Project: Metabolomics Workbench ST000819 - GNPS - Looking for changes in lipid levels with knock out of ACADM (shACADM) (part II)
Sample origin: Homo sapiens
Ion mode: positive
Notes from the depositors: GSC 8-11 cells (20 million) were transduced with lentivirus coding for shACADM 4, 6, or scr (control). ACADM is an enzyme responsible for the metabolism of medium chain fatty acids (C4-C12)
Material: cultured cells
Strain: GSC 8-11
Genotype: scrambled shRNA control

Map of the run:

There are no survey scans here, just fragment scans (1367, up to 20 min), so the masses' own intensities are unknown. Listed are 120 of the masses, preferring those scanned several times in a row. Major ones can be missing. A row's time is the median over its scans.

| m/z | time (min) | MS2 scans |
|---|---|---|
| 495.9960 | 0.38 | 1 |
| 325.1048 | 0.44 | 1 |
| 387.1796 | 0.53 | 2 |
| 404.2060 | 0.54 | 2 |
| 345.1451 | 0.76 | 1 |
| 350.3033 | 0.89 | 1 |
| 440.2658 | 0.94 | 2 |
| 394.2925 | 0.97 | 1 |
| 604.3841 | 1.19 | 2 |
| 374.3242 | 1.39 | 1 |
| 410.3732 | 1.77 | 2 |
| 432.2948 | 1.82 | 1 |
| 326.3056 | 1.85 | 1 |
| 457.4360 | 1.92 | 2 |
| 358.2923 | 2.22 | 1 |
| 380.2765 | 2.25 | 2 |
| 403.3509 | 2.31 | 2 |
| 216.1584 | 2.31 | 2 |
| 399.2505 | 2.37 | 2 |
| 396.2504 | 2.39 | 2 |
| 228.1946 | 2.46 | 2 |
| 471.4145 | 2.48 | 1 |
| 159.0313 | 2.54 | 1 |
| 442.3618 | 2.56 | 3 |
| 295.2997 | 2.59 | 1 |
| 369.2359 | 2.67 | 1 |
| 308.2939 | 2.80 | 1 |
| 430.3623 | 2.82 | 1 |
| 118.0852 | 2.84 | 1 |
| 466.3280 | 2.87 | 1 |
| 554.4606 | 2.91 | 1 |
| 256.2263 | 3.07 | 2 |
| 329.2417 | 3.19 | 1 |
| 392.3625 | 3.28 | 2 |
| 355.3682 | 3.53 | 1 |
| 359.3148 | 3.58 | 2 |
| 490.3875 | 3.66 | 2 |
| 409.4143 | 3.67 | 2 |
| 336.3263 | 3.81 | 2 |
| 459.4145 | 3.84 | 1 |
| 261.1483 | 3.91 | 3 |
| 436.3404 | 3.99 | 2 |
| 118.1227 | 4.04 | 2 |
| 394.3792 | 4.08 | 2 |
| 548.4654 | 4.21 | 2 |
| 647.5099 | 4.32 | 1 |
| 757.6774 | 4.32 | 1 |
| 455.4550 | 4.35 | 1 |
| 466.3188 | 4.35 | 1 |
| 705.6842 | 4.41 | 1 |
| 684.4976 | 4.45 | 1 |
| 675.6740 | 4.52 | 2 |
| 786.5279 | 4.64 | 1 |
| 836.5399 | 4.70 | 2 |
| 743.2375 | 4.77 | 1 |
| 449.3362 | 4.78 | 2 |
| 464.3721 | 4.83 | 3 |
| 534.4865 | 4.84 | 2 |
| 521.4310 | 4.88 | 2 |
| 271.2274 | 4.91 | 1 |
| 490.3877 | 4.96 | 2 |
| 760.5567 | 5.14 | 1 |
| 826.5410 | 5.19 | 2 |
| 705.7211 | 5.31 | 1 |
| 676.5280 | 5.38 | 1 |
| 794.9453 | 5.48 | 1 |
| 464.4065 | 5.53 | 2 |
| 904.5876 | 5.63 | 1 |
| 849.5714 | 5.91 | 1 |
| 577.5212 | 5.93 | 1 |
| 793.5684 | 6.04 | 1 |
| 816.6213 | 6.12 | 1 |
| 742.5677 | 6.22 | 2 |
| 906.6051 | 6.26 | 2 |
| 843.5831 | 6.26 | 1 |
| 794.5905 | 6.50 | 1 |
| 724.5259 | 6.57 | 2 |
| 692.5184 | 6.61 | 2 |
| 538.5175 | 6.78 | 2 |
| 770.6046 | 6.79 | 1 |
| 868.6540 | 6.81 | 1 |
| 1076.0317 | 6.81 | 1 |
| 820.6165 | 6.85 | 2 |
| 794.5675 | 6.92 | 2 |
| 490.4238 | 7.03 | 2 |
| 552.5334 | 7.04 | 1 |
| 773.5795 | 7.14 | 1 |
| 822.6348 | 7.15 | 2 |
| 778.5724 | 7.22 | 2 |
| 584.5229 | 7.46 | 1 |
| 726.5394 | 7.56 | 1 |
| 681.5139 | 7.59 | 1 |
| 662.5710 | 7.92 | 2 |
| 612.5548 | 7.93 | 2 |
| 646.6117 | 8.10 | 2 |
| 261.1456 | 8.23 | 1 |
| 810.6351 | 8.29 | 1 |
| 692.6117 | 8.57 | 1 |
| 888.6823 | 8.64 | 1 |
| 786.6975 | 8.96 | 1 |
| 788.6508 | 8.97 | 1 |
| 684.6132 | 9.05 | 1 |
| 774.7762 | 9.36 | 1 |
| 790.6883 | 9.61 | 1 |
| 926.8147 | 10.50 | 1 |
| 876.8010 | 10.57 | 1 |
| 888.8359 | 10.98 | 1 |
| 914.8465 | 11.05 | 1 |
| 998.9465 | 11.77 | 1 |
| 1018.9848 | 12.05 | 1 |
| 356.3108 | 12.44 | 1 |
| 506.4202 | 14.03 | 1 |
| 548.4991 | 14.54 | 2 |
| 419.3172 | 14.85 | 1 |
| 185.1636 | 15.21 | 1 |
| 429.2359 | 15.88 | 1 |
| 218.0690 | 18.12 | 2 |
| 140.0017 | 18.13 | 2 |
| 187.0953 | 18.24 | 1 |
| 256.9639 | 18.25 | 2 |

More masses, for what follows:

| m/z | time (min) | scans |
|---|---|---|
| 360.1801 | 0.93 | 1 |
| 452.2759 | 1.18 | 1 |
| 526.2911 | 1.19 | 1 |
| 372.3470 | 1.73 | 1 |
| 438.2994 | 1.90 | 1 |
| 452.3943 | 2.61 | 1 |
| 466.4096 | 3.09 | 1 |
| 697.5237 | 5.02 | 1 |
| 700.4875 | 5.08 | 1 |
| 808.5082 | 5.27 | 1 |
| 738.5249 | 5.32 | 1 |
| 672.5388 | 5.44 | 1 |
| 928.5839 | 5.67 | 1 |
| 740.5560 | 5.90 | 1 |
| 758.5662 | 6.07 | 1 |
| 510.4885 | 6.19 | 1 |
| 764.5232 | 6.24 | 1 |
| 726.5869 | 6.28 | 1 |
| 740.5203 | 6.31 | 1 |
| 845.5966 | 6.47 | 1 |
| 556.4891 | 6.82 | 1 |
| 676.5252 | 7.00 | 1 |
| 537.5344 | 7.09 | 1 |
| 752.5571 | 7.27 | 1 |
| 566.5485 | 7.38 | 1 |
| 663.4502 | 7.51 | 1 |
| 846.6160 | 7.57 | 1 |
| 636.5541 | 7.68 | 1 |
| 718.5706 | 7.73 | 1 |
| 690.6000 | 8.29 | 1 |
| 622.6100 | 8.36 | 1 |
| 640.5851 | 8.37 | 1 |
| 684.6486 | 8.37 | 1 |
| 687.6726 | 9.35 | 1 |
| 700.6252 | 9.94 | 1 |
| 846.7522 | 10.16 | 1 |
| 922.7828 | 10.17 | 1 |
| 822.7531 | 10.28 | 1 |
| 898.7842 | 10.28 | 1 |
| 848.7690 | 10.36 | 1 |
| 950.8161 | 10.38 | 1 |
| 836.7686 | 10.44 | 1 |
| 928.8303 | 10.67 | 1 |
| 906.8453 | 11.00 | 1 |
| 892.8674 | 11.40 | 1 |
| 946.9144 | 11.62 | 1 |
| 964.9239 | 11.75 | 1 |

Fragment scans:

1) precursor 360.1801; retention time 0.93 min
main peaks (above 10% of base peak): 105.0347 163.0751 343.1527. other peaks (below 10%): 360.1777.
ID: Tentatively Di(propylene glycol) dibenzoate, CC(COCC(C)OC(=O)c1ccccc1)OC(=O)c1ccccc1 or a related isomer (C20H22O5, [M+NH4]+).
Possible structures for C20H22O5 [M+NH4]+ (probability):
Di(propylene glycol) dibenzoate, CC(COCC(C)OC(=O)c1ccccc1)OC(=O)c1ccccc1, p=40%
3-(3-benzoyloxypropoxy)propyl benzoate, O=C(OCCCOCCCOC(=O)c1ccccc1)c1ccccc1, p=8%
2-(2-benzoyloxypropoxy)propyl benzoate, CC(COC(=O)c1ccccc1)OCC(C)OC(=O)c1ccccc1, p=4%
2-(1-benzoyloxypropan-2-yloxy)propyl benzoate, CC(COC(=O)c1ccccc1)OC(C)COC(=O)c1ccccc1, p=3%
other, p=45%
Peaks:
163.0751 C10H11O2+
343.1527 C20H23O5+
360.1777 C20H26NO5+ (precursor)

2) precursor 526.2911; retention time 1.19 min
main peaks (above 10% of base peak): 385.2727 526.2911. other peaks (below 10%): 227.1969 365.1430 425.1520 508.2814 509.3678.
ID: Level 3: LPE 22:6 | C27H44NO7P | [M+H]+.
Peaks:
385.2727 C25H37O3+
508.2814 C27H43NO6P+
526.2911 C27H45NO7P+ (precursor)

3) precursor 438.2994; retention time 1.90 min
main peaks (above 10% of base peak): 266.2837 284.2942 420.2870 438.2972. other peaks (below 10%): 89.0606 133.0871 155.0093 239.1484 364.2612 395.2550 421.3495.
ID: [M+H]+ of LPE O-16:1, C21H44NO6P.
Peaks:
266.2837 C18H36N+
284.2942 C18H38NO+
364.2612 C18H39NO4P+
420.2870 C21H43NO5P+
438.2972 C21H45NO6P+ (precursor)

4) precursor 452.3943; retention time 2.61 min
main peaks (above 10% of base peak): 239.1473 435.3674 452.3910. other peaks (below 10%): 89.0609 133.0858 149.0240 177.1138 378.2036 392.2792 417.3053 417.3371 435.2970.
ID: Tentatively CCCCCCCCCCCCCCOCCOCCOCCOCCOCCO or a related isomer (C24H50O6, [M+NH4]+). Class: Organooxygen compounds.
Peaks:
239.1473 C10H23O6+
435.3674 C24H51O6+
452.3910 C24H54NO6+ (precursor)

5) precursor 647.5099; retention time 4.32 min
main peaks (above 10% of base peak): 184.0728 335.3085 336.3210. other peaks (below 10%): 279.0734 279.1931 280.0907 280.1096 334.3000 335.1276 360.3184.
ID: sphingomyelin; SM 30:1;O2; C35H71N2O6P; [M+H]+.
Peaks:
184.0728 C5H15NO4P+
280.1096 C14H19NO3P+

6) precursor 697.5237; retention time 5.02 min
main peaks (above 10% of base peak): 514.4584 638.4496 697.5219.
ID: [M+Na]+ of SM 32:1;O2, C37H75N2O6P.
Peaks:
638.4496 C34H66NNaO6P+
697.5219 C37H75N2NaO6P+ (precursor)

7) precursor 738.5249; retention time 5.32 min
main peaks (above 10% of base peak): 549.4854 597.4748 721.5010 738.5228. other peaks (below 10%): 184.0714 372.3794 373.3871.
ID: PG 32:1, C38H73O10P, [M+NH4]+; phosphatidylglycerol (or its isomer BMP) by its class-specific fragments.
Peaks:
549.4854 C35H65O4+
597.4748 C35H65O7+
721.5010 C38H74O10P+
738.5228 C38H77NO10P+ (precursor)

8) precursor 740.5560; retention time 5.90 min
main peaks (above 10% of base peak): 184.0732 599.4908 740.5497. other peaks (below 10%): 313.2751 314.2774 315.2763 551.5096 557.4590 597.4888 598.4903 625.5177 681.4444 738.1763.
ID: Lipid: PC O-34:4 (C42H78NO7P, [M+H]+).
Peaks:
184.0732 C5H15NO4P+
597.4888 C39H65O4+
740.5497 C42H79NO7P+ (precursor)

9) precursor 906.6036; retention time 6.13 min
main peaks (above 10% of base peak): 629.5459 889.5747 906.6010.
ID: Tentatively the lipid PI 38:3 (C47H85O13P, [M+NH4]+).
Peaks:
629.5459 C41H73O4+
889.5747 C47H86O13P+
906.6010 C47H89NO13P+ (precursor)

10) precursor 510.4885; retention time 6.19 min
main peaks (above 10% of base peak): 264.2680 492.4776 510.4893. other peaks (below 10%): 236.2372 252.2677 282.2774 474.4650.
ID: Cer 18:1;O2/14:0, C32H63NO3, [M+H]+; ceramide by its class-specific fragments.
Peaks:
236.2372 C16H30N+
252.2677 C17H34N+
264.2680 C18H34N+
282.2774 C18H36NO+
474.4650 C32H60NO+
492.4776 C32H62NO2+
510.4893 C32H64NO3+ (precursor)

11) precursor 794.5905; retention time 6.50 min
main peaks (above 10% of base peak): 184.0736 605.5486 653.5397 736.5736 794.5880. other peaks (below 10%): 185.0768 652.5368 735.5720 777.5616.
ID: PG 36:1, C42H81O10P, [M+NH4]+; phosphatidylglycerol (or its isomer BMP) by its class-specific fragments.
Peaks:
605.5486 C39H73O4+
777.5616 C42H82O10P+
794.5880 C42H85NO10P+ (precursor)

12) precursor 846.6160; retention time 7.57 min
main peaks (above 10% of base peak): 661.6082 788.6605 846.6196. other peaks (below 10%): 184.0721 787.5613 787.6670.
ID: [M+H]+ of PS 40:1, C46H88NO10P (rule-based lipid annotation).

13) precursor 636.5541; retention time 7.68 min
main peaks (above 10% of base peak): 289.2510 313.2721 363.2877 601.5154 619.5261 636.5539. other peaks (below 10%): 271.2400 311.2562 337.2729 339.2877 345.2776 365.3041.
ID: [M+NH4]+ of DG 16:0_20:3, C39H70O5 (rule-based lipid annotation).
Peaks:
289.2510 C20H33O+
313.2721 C19H37O3+
337.2729 C21H37O3+
339.2877 C21H39O3+
363.2877 C23H39O3+
601.5154 C39H69O4+
619.5261 C39H71O5+
636.5539 C39H74NO5+ (precursor)

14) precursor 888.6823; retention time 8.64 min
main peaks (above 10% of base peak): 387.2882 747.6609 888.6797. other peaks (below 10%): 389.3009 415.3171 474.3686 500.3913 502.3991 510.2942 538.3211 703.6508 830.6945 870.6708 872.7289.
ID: Tentatively the lipid PE O-48:7 (C53H94NO7P, [M+H]+).
Peaks:
387.2882 C25H39O3+
474.3686 C26H53NO4P+
502.3991 C28H57NO4P+
870.6708 C53H93NO6P+
888.6797 C53H95NO7P+ (precursor)

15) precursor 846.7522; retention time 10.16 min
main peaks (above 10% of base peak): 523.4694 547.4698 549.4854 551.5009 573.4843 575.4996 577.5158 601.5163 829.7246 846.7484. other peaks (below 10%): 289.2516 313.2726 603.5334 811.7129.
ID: Lipid: TG 50:3 (C53H96O6, [M+NH4]+).
Peaks:
289.2516 C20H33O+
313.2726 C19H37O3+
523.4694 C33H63O4+
547.4698 C35H63O4+
549.4854 C35H65O4+
551.5009 C35H67O4+
573.4843 C37H65O4+
575.4996 C37H67O4+
577.5158 C37H69O4+
601.5163 C39H69O4+
603.5334 C39H71O4+
811.7129 C53H95O5+
829.7246 C53H97O6+
846.7484 C53H100NO6+ (precursor)

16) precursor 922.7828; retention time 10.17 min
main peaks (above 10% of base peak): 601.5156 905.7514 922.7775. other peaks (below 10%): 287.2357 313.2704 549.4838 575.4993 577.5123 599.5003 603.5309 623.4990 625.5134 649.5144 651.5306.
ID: Lipid: TG 56:7 (C59H100O6, [M+NH4]+).
Peaks:
287.2357 C20H31O+
549.4838 C35H65O4+
599.5003 C39H67O4+
601.5156 C39H69O4+
603.5309 C39H71O4+
623.4990 C41H67O4+
651.5306 C43H71O4+
922.7775 C59H104NO6+ (precursor)

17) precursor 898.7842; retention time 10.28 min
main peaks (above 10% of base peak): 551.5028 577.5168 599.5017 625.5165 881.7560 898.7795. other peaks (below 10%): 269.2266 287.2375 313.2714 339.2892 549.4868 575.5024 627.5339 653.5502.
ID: triacylglycerol; TG 54:5; C57H100O6; [M+NH4]+.
Peaks:
269.2266 C20H29+
287.2375 C20H31O+
339.2892 C21H39O3+
549.4868 C35H65O4+
551.5028 C35H67O4+
575.5024 C37H67O4+
577.5168 C37H69O4+
599.5017 C39H67O4+
625.5165 C41H69O4+
627.5339 C41H71O4+
653.5502 C43H73O4+
881.7560 C57H101O6+
898.7795 C57H104NO6+ (precursor)

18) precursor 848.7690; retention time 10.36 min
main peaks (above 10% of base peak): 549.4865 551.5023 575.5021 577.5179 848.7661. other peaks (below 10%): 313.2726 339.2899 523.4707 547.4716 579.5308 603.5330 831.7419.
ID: Lipid: TG 50:2 (C53H98O6, [M+NH4]+).
Peaks:
313.2726 C19H37O3+
523.4707 C33H63O4+
547.4716 C35H63O4+
549.4865 C35H65O4+
551.5023 C35H67O4+
575.5021 C37H67O4+
577.5179 C37H69O4+
603.5330 C39H71O4+
831.7419 C53H99O6+
848.7661 C53H102NO6+ (precursor)

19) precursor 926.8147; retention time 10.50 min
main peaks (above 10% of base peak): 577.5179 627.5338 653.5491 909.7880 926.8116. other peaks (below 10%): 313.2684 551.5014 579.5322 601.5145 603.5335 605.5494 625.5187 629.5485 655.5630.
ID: Lipid: TG 56:5 (C59H104O6, [M+NH4]+).
Peaks:
551.5014 C35H67O4+
577.5179 C37H69O4+
579.5322 C37H71O4+
603.5335 C39H71O4+
605.5494 C39H73O4+
625.5187 C41H69O4+
627.5338 C41H71O4+
629.5485 C41H73O4+
653.5491 C43H73O4+
655.5630 C43H75O4+
909.7880 C59H105O6+
926.8116 C59H108NO6+ (precursor)

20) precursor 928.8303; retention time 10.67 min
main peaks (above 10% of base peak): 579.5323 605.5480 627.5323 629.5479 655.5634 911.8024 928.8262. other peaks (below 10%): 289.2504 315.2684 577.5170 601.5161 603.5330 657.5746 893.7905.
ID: Lipid: TG 56:4 (C59H106O6, [M+NH4]+).
Peaks:
315.2684 C22H35O+
577.5170 C37H69O4+
579.5323 C37H71O4+
601.5161 C39H69O4+
603.5330 C39H71O4+
605.5480 C39H73O4+
627.5323 C41H71O4+
629.5479 C41H73O4+
655.5634 C43H75O4+
893.7905 C59H105O5+
911.8024 C59H107O6+
928.8262 C59H110NO6+ (precursor)

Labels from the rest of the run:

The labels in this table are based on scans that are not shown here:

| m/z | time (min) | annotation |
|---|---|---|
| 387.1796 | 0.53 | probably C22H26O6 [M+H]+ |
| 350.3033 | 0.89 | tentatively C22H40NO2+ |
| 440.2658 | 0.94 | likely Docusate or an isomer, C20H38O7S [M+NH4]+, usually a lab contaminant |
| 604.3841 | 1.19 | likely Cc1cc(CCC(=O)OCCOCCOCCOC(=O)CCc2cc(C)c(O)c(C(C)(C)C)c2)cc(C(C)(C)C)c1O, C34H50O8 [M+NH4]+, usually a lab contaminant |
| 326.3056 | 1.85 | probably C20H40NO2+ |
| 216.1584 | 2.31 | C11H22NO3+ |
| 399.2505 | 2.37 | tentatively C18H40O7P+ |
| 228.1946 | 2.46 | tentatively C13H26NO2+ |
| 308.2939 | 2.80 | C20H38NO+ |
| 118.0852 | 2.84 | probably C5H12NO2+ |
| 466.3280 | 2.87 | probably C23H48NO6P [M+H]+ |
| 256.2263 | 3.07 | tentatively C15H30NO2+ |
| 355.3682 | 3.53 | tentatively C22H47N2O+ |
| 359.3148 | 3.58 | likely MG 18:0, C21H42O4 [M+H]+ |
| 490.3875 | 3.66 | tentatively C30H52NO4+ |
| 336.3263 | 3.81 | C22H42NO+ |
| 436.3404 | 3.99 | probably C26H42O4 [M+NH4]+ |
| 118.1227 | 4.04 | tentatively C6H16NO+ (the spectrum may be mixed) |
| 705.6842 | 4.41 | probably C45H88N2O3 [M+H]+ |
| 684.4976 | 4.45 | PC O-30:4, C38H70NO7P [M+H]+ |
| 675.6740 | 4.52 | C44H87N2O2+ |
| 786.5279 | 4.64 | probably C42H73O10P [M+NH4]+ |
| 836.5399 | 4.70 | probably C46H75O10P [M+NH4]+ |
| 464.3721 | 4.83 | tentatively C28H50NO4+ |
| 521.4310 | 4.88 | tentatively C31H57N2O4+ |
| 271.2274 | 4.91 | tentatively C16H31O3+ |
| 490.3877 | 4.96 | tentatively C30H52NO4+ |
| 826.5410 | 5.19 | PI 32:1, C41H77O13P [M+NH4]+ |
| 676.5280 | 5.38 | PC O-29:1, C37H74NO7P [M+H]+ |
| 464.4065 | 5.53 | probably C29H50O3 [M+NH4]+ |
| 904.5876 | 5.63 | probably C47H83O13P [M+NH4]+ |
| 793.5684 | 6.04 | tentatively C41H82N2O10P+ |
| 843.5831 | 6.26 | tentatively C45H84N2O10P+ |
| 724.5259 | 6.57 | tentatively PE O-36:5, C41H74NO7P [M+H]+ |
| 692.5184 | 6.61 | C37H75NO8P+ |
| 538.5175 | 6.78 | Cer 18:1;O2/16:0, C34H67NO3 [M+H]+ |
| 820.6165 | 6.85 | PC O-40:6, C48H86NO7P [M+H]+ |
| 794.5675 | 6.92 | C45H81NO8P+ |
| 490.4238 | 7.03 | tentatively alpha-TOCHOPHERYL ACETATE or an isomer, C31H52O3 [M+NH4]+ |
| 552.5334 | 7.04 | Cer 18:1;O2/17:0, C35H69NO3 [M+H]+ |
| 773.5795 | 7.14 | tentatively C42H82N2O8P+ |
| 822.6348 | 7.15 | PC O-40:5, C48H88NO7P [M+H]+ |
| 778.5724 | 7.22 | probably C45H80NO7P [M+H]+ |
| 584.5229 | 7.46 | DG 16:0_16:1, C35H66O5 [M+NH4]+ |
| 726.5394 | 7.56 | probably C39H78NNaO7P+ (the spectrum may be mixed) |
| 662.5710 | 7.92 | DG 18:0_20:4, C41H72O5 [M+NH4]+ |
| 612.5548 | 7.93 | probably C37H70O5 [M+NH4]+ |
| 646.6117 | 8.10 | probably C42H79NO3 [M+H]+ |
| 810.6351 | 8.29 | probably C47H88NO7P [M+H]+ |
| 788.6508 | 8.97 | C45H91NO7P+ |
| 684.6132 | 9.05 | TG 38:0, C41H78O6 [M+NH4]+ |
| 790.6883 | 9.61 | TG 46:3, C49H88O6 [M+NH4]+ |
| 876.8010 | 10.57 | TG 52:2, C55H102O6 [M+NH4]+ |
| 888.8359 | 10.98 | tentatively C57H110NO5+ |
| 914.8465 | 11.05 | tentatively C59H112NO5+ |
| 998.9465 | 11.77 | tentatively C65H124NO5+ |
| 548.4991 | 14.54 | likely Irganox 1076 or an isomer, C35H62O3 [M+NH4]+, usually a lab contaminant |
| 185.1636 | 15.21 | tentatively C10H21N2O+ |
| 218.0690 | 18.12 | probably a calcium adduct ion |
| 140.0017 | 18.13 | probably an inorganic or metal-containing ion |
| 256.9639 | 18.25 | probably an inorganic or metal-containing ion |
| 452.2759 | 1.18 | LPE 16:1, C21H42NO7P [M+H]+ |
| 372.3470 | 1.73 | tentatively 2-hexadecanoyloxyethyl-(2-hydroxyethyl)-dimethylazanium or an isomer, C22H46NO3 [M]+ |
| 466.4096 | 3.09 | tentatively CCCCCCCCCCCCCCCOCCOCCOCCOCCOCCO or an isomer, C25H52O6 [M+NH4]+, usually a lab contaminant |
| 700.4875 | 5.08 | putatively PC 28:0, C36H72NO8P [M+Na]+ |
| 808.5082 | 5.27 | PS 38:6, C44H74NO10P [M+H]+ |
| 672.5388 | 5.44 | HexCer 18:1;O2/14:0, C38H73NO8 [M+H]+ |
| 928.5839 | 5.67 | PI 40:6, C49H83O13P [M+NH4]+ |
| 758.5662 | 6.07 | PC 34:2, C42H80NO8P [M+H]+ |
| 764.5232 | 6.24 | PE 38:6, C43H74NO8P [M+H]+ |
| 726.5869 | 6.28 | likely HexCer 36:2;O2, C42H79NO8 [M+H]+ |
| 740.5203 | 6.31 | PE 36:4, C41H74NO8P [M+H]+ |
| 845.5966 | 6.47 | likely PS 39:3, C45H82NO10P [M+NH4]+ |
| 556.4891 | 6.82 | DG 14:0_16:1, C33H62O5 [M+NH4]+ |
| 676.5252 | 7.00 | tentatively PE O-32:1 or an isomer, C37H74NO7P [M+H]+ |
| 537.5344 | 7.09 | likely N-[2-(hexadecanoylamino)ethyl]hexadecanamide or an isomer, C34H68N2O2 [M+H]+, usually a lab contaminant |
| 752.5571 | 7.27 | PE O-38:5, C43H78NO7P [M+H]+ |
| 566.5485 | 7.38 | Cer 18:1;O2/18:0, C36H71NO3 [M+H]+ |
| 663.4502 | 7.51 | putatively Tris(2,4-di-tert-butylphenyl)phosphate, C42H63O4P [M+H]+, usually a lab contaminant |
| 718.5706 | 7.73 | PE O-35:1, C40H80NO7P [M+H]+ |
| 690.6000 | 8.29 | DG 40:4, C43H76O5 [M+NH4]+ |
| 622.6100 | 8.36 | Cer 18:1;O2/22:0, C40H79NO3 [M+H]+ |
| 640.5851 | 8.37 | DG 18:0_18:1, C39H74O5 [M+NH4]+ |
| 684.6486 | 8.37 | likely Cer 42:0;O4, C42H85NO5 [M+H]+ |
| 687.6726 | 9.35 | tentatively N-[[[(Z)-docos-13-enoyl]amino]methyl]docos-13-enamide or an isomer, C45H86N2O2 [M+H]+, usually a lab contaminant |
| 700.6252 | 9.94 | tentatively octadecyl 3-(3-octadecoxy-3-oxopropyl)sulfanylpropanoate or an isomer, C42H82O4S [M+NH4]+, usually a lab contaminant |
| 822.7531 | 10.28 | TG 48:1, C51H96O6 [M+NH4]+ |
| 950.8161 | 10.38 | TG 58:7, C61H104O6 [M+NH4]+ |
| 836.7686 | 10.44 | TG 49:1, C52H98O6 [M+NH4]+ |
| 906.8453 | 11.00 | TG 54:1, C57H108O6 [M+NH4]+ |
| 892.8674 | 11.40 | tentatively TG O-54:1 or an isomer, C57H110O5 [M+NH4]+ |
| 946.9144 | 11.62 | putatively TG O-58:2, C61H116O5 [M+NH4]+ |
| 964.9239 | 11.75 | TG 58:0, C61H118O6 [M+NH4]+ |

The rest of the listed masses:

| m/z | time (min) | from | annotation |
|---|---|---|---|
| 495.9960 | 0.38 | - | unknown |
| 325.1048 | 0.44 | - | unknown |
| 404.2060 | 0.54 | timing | probably [M+NH4]+ of the molecule that gives 387.1796 (C22H26O6) |
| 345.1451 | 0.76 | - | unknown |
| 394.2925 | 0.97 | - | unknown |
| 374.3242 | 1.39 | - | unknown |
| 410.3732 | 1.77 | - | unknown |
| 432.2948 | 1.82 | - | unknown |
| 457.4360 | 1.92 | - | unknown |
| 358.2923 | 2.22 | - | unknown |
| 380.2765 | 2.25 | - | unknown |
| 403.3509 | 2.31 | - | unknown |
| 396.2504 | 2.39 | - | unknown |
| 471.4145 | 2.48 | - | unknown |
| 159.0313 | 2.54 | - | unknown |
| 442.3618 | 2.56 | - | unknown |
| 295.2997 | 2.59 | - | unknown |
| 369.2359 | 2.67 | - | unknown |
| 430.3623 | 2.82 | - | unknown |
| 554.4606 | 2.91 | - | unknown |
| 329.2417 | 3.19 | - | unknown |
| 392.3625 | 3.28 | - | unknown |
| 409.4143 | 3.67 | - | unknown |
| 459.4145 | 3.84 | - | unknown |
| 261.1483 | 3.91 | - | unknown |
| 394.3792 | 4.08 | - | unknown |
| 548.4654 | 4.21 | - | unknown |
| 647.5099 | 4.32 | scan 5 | SM 30:1;O2, C35H71N2O6P [M+H]+ |
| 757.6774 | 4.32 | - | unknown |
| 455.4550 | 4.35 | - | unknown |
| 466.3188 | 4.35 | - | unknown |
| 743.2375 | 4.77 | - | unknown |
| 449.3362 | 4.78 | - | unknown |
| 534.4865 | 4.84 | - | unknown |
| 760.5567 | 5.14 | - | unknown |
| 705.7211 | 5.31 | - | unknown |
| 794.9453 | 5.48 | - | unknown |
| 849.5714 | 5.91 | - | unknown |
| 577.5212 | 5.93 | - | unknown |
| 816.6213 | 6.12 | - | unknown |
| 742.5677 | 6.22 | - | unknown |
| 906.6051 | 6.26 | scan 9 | tentatively PI 38:3, C47H85O13P [M+NH4]+ |
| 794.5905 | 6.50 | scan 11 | PG 36:1 or its isomer BMP, C42H81O10P [M+NH4]+ |
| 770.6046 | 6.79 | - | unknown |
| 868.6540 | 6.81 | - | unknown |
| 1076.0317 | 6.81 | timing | probably [2M+H]+ of the molecule that gives 538.5175 (Cer 18:1;O2/16:0) |
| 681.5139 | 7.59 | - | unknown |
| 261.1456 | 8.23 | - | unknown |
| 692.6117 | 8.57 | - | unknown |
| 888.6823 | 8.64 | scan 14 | tentatively PE O-48:7, C53H94NO7P [M+H]+ |
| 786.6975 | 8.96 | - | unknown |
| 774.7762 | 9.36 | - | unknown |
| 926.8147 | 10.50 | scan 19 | TG 56:5, C59H104O6 [M+NH4]+ |
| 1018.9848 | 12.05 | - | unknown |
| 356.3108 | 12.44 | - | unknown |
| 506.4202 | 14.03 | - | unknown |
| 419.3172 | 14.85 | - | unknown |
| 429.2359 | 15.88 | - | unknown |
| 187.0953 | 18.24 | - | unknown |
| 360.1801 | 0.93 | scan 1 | tentatively Di(propylene glycol) dibenzoate or an isomer, C20H22O5 [M+NH4]+, usually a lab contaminant |
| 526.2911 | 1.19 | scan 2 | LPE 22:6, C27H44NO7P [M+H]+ |
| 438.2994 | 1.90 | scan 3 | LPE O-16:1, C21H44NO6P [M+H]+ |
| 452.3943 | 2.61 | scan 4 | tentatively CCCCCCCCCCCCCCOCCOCCOCCOCCOCCO or an isomer, C24H50O6 [M+NH4]+, usually a lab contaminant |
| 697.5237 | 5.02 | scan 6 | SM 32:1;O2, C37H75N2O6P [M+Na]+ |
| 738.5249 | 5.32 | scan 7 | PG 32:1 or its isomer BMP, C38H73O10P [M+NH4]+ |
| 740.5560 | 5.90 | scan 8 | PC O-34:4, C42H78NO7P [M+H]+ |
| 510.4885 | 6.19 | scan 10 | Cer 18:1;O2/14:0, C32H63NO3 [M+H]+ |
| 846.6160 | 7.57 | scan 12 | PS 40:1, C46H88NO10P [M+H]+ |
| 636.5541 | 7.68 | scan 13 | DG 16:0_20:3, C39H70O5 [M+NH4]+ |
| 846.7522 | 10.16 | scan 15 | TG 50:3, C53H96O6 [M+NH4]+ |
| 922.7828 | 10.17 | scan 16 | TG 56:7, C59H100O6 [M+NH4]+ |
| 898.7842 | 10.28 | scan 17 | TG 54:5, C57H100O6 [M+NH4]+ |
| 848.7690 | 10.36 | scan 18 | TG 50:2, C53H98O6 [M+NH4]+ |
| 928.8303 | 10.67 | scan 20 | TG 56:4, C59H106O6 [M+NH4]+ |

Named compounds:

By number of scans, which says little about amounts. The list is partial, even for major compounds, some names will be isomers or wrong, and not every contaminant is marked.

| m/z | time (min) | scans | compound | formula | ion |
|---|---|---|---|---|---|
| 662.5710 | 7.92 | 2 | DG 18:0_20:4 | C41H72O5 | [M+NH4]+ |
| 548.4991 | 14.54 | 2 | likely Irganox 1076 or an isomer, usually a lab contaminant | C35H62O3 | [M+NH4]+ |
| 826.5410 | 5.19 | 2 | PI 32:1 | C41H77O13P | [M+NH4]+ |
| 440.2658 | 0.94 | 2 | likely Docusate or an isomer, usually a lab contaminant | C20H38O7S | [M+NH4]+ |
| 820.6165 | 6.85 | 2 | PC O-40:6 | C48H86NO7P | [M+H]+ |
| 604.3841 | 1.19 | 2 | likely Cc1cc(CCC(=O)OCCOCCOCCOC(=O)CCc2cc(C)c(O)c(C(C)(C)C)c2)cc(C(C)(C)C)c1O, usually a lab contaminant | C34H50O8 | [M+NH4]+ |
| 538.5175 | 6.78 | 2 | Cer 18:1;O2/16:0 | C34H67NO3 | [M+H]+ |
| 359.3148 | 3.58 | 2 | likely MG 18:0 | C21H42O4 | [M+H]+ |
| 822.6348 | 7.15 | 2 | PC O-40:5 | C48H88NO7P | [M+H]+ |
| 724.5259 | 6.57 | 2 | tentatively PE O-36:5 | C41H74NO7P | [M+H]+ |
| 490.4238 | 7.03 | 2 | tentatively alpha-TOCHOPHERYL ACETATE or an isomer | C31H52O3 | [M+NH4]+ |
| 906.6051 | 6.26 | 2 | tentatively PI 38:3 | C47H85O13P | [M+NH4]+ |
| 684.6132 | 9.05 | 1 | TG 38:0 | C41H78O6 | [M+NH4]+ |
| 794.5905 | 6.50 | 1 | PG 36:1 or its isomer BMP | C42H81O10P | [M+NH4]+ |
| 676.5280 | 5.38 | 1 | PC O-29:1 | C37H74NO7P | [M+H]+ |
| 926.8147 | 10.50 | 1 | TG 56:5 | C59H104O6 | [M+NH4]+ |
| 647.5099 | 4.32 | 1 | SM 30:1;O2 | C35H71N2O6P | [M+H]+ |
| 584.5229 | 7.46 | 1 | DG 16:0_16:1 | C35H66O5 | [M+NH4]+ |
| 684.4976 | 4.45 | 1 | PC O-30:4 | C38H70NO7P | [M+H]+ |
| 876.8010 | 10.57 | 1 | TG 52:2 | C55H102O6 | [M+NH4]+ |
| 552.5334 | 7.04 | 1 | Cer 18:1;O2/17:0 | C35H69NO3 | [M+H]+ |
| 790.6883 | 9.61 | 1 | TG 46:3 | C49H88O6 | [M+NH4]+ |
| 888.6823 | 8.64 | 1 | tentatively PE O-48:7 | C53H94NO7P | [M+H]+ |
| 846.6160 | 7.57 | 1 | PS 40:1 | C46H88NO10P | [M+H]+ |
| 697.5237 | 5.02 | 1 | SM 32:1;O2 | C37H75N2O6P | [M+Na]+ |
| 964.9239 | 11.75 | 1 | TG 58:0 | C61H118O6 | [M+NH4]+ |
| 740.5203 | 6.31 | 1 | PE 36:4 | C41H74NO8P | [M+H]+ |
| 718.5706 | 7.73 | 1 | PE O-35:1 | C40H80NO7P | [M+H]+ |
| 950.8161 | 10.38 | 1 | TG 58:7 | C61H104O6 | [M+NH4]+ |
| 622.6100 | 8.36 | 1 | Cer 18:1;O2/22:0 | C40H79NO3 | [M+H]+ |
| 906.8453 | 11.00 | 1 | TG 54:1 | C57H108O6 | [M+NH4]+ |
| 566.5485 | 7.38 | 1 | Cer 18:1;O2/18:0 | C36H71NO3 | [M+H]+ |
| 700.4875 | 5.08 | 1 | putatively PC 28:0 | C36H72NO8P | [M+Na]+ |
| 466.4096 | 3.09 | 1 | tentatively CCCCCCCCCCCCCCCOCCOCCOCCOCCOCCO or an isomer, usually a lab contaminant | C25H52O6 | [M+NH4]+ |
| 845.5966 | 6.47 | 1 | likely PS 39:3 | C45H82NO10P | [M+NH4]+ |
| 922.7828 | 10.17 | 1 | TG 56:7 | C59H100O6 | [M+NH4]+ |
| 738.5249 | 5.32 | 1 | PG 32:1 or its isomer BMP | C38H73O10P | [M+NH4]+ |
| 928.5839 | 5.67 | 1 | PI 40:6 | C49H83O13P | [M+NH4]+ |
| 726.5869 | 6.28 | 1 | likely HexCer 36:2;O2 | C42H79NO8 | [M+H]+ |
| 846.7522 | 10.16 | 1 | TG 50:3 | C53H96O6 | [M+NH4]+ |
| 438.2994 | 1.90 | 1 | LPE O-16:1 | C21H44NO6P | [M+H]+ |
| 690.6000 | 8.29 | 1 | DG 40:4 | C43H76O5 | [M+NH4]+ |
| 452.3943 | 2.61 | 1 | tentatively CCCCCCCCCCCCCCOCCOCCOCCOCCOCCO or an isomer, usually a lab contaminant | C24H50O6 | [M+NH4]+ |
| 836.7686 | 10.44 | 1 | TG 49:1 | C52H98O6 | [M+NH4]+ |
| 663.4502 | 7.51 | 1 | putatively Tris(2,4-di-tert-butylphenyl)phosphate, usually a lab contaminant | C42H63O4P | [M+H]+ |
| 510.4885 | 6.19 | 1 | Cer 18:1;O2/14:0 | C32H63NO3 | [M+H]+ |
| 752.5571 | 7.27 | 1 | PE O-38:5 | C43H78NO7P | [M+H]+ |
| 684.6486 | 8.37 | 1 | likely Cer 42:0;O4 | C42H85NO5 | [M+H]+ |
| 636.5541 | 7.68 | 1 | DG 16:0_20:3 | C39H70O5 | [M+NH4]+ |
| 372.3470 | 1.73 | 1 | tentatively 2-hexadecanoyloxyethyl-(2-hydroxyethyl)-dimethylazanium or an isomer | C22H46NO3 | [M]+ |
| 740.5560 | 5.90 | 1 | PC O-34:4 | C42H78NO7P | [M+H]+ |
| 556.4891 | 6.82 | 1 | DG 14:0_16:1 | C33H62O5 | [M+NH4]+ |
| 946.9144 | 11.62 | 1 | putatively TG O-58:2 | C61H116O5 | [M+NH4]+ |
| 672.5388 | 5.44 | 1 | HexCer 18:1;O2/14:0 | C38H73NO8 | [M+H]+ |
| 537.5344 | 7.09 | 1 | likely N-[2-(hexadecanoylamino)ethyl]hexadecanamide or an isomer, usually a lab contaminant | C34H68N2O2 | [M+H]+ |
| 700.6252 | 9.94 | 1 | tentatively octadecyl 3-(3-octadecoxy-3-oxopropyl)sulfanylpropanoate or an isomer, usually a lab contaminant | C42H82O4S | [M+NH4]+ |
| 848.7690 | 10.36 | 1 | TG 50:2 | C53H98O6 | [M+NH4]+ |
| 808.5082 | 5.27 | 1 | PS 38:6 | C44H74NO10P | [M+H]+ |
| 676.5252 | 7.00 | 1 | tentatively PE O-32:1 or an isomer | C37H74NO7P | [M+H]+ |
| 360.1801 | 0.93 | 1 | tentatively Di(propylene glycol) dibenzoate or an isomer, usually a lab contaminant | C20H22O5 | [M+NH4]+ |
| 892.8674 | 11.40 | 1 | tentatively TG O-54:1 or an isomer | C57H110O5 | [M+NH4]+ |
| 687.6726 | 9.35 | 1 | tentatively N-[[[(Z)-docos-13-enoyl]amino]methyl]docos-13-enamide or an isomer, usually a lab contaminant | C45H86N2O2 | [M+H]+ |
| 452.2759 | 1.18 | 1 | LPE 16:1 | C21H42NO7P | [M+H]+ |
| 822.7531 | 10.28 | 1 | TG 48:1 | C51H96O6 | [M+NH4]+ |
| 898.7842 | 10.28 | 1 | TG 54:5 | C57H100O6 | [M+NH4]+ |
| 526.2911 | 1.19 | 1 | LPE 22:6 | C27H44NO7P | [M+H]+ |
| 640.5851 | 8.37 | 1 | DG 18:0_18:1 | C39H74O5 | [M+NH4]+ |
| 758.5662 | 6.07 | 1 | PC 34:2 | C42H80NO8P | [M+H]+ |
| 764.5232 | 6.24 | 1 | PE 38:6 | C43H74NO8P | [M+H]+ |
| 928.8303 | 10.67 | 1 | TG 56:4 | C59H106O6 | [M+NH4]+ |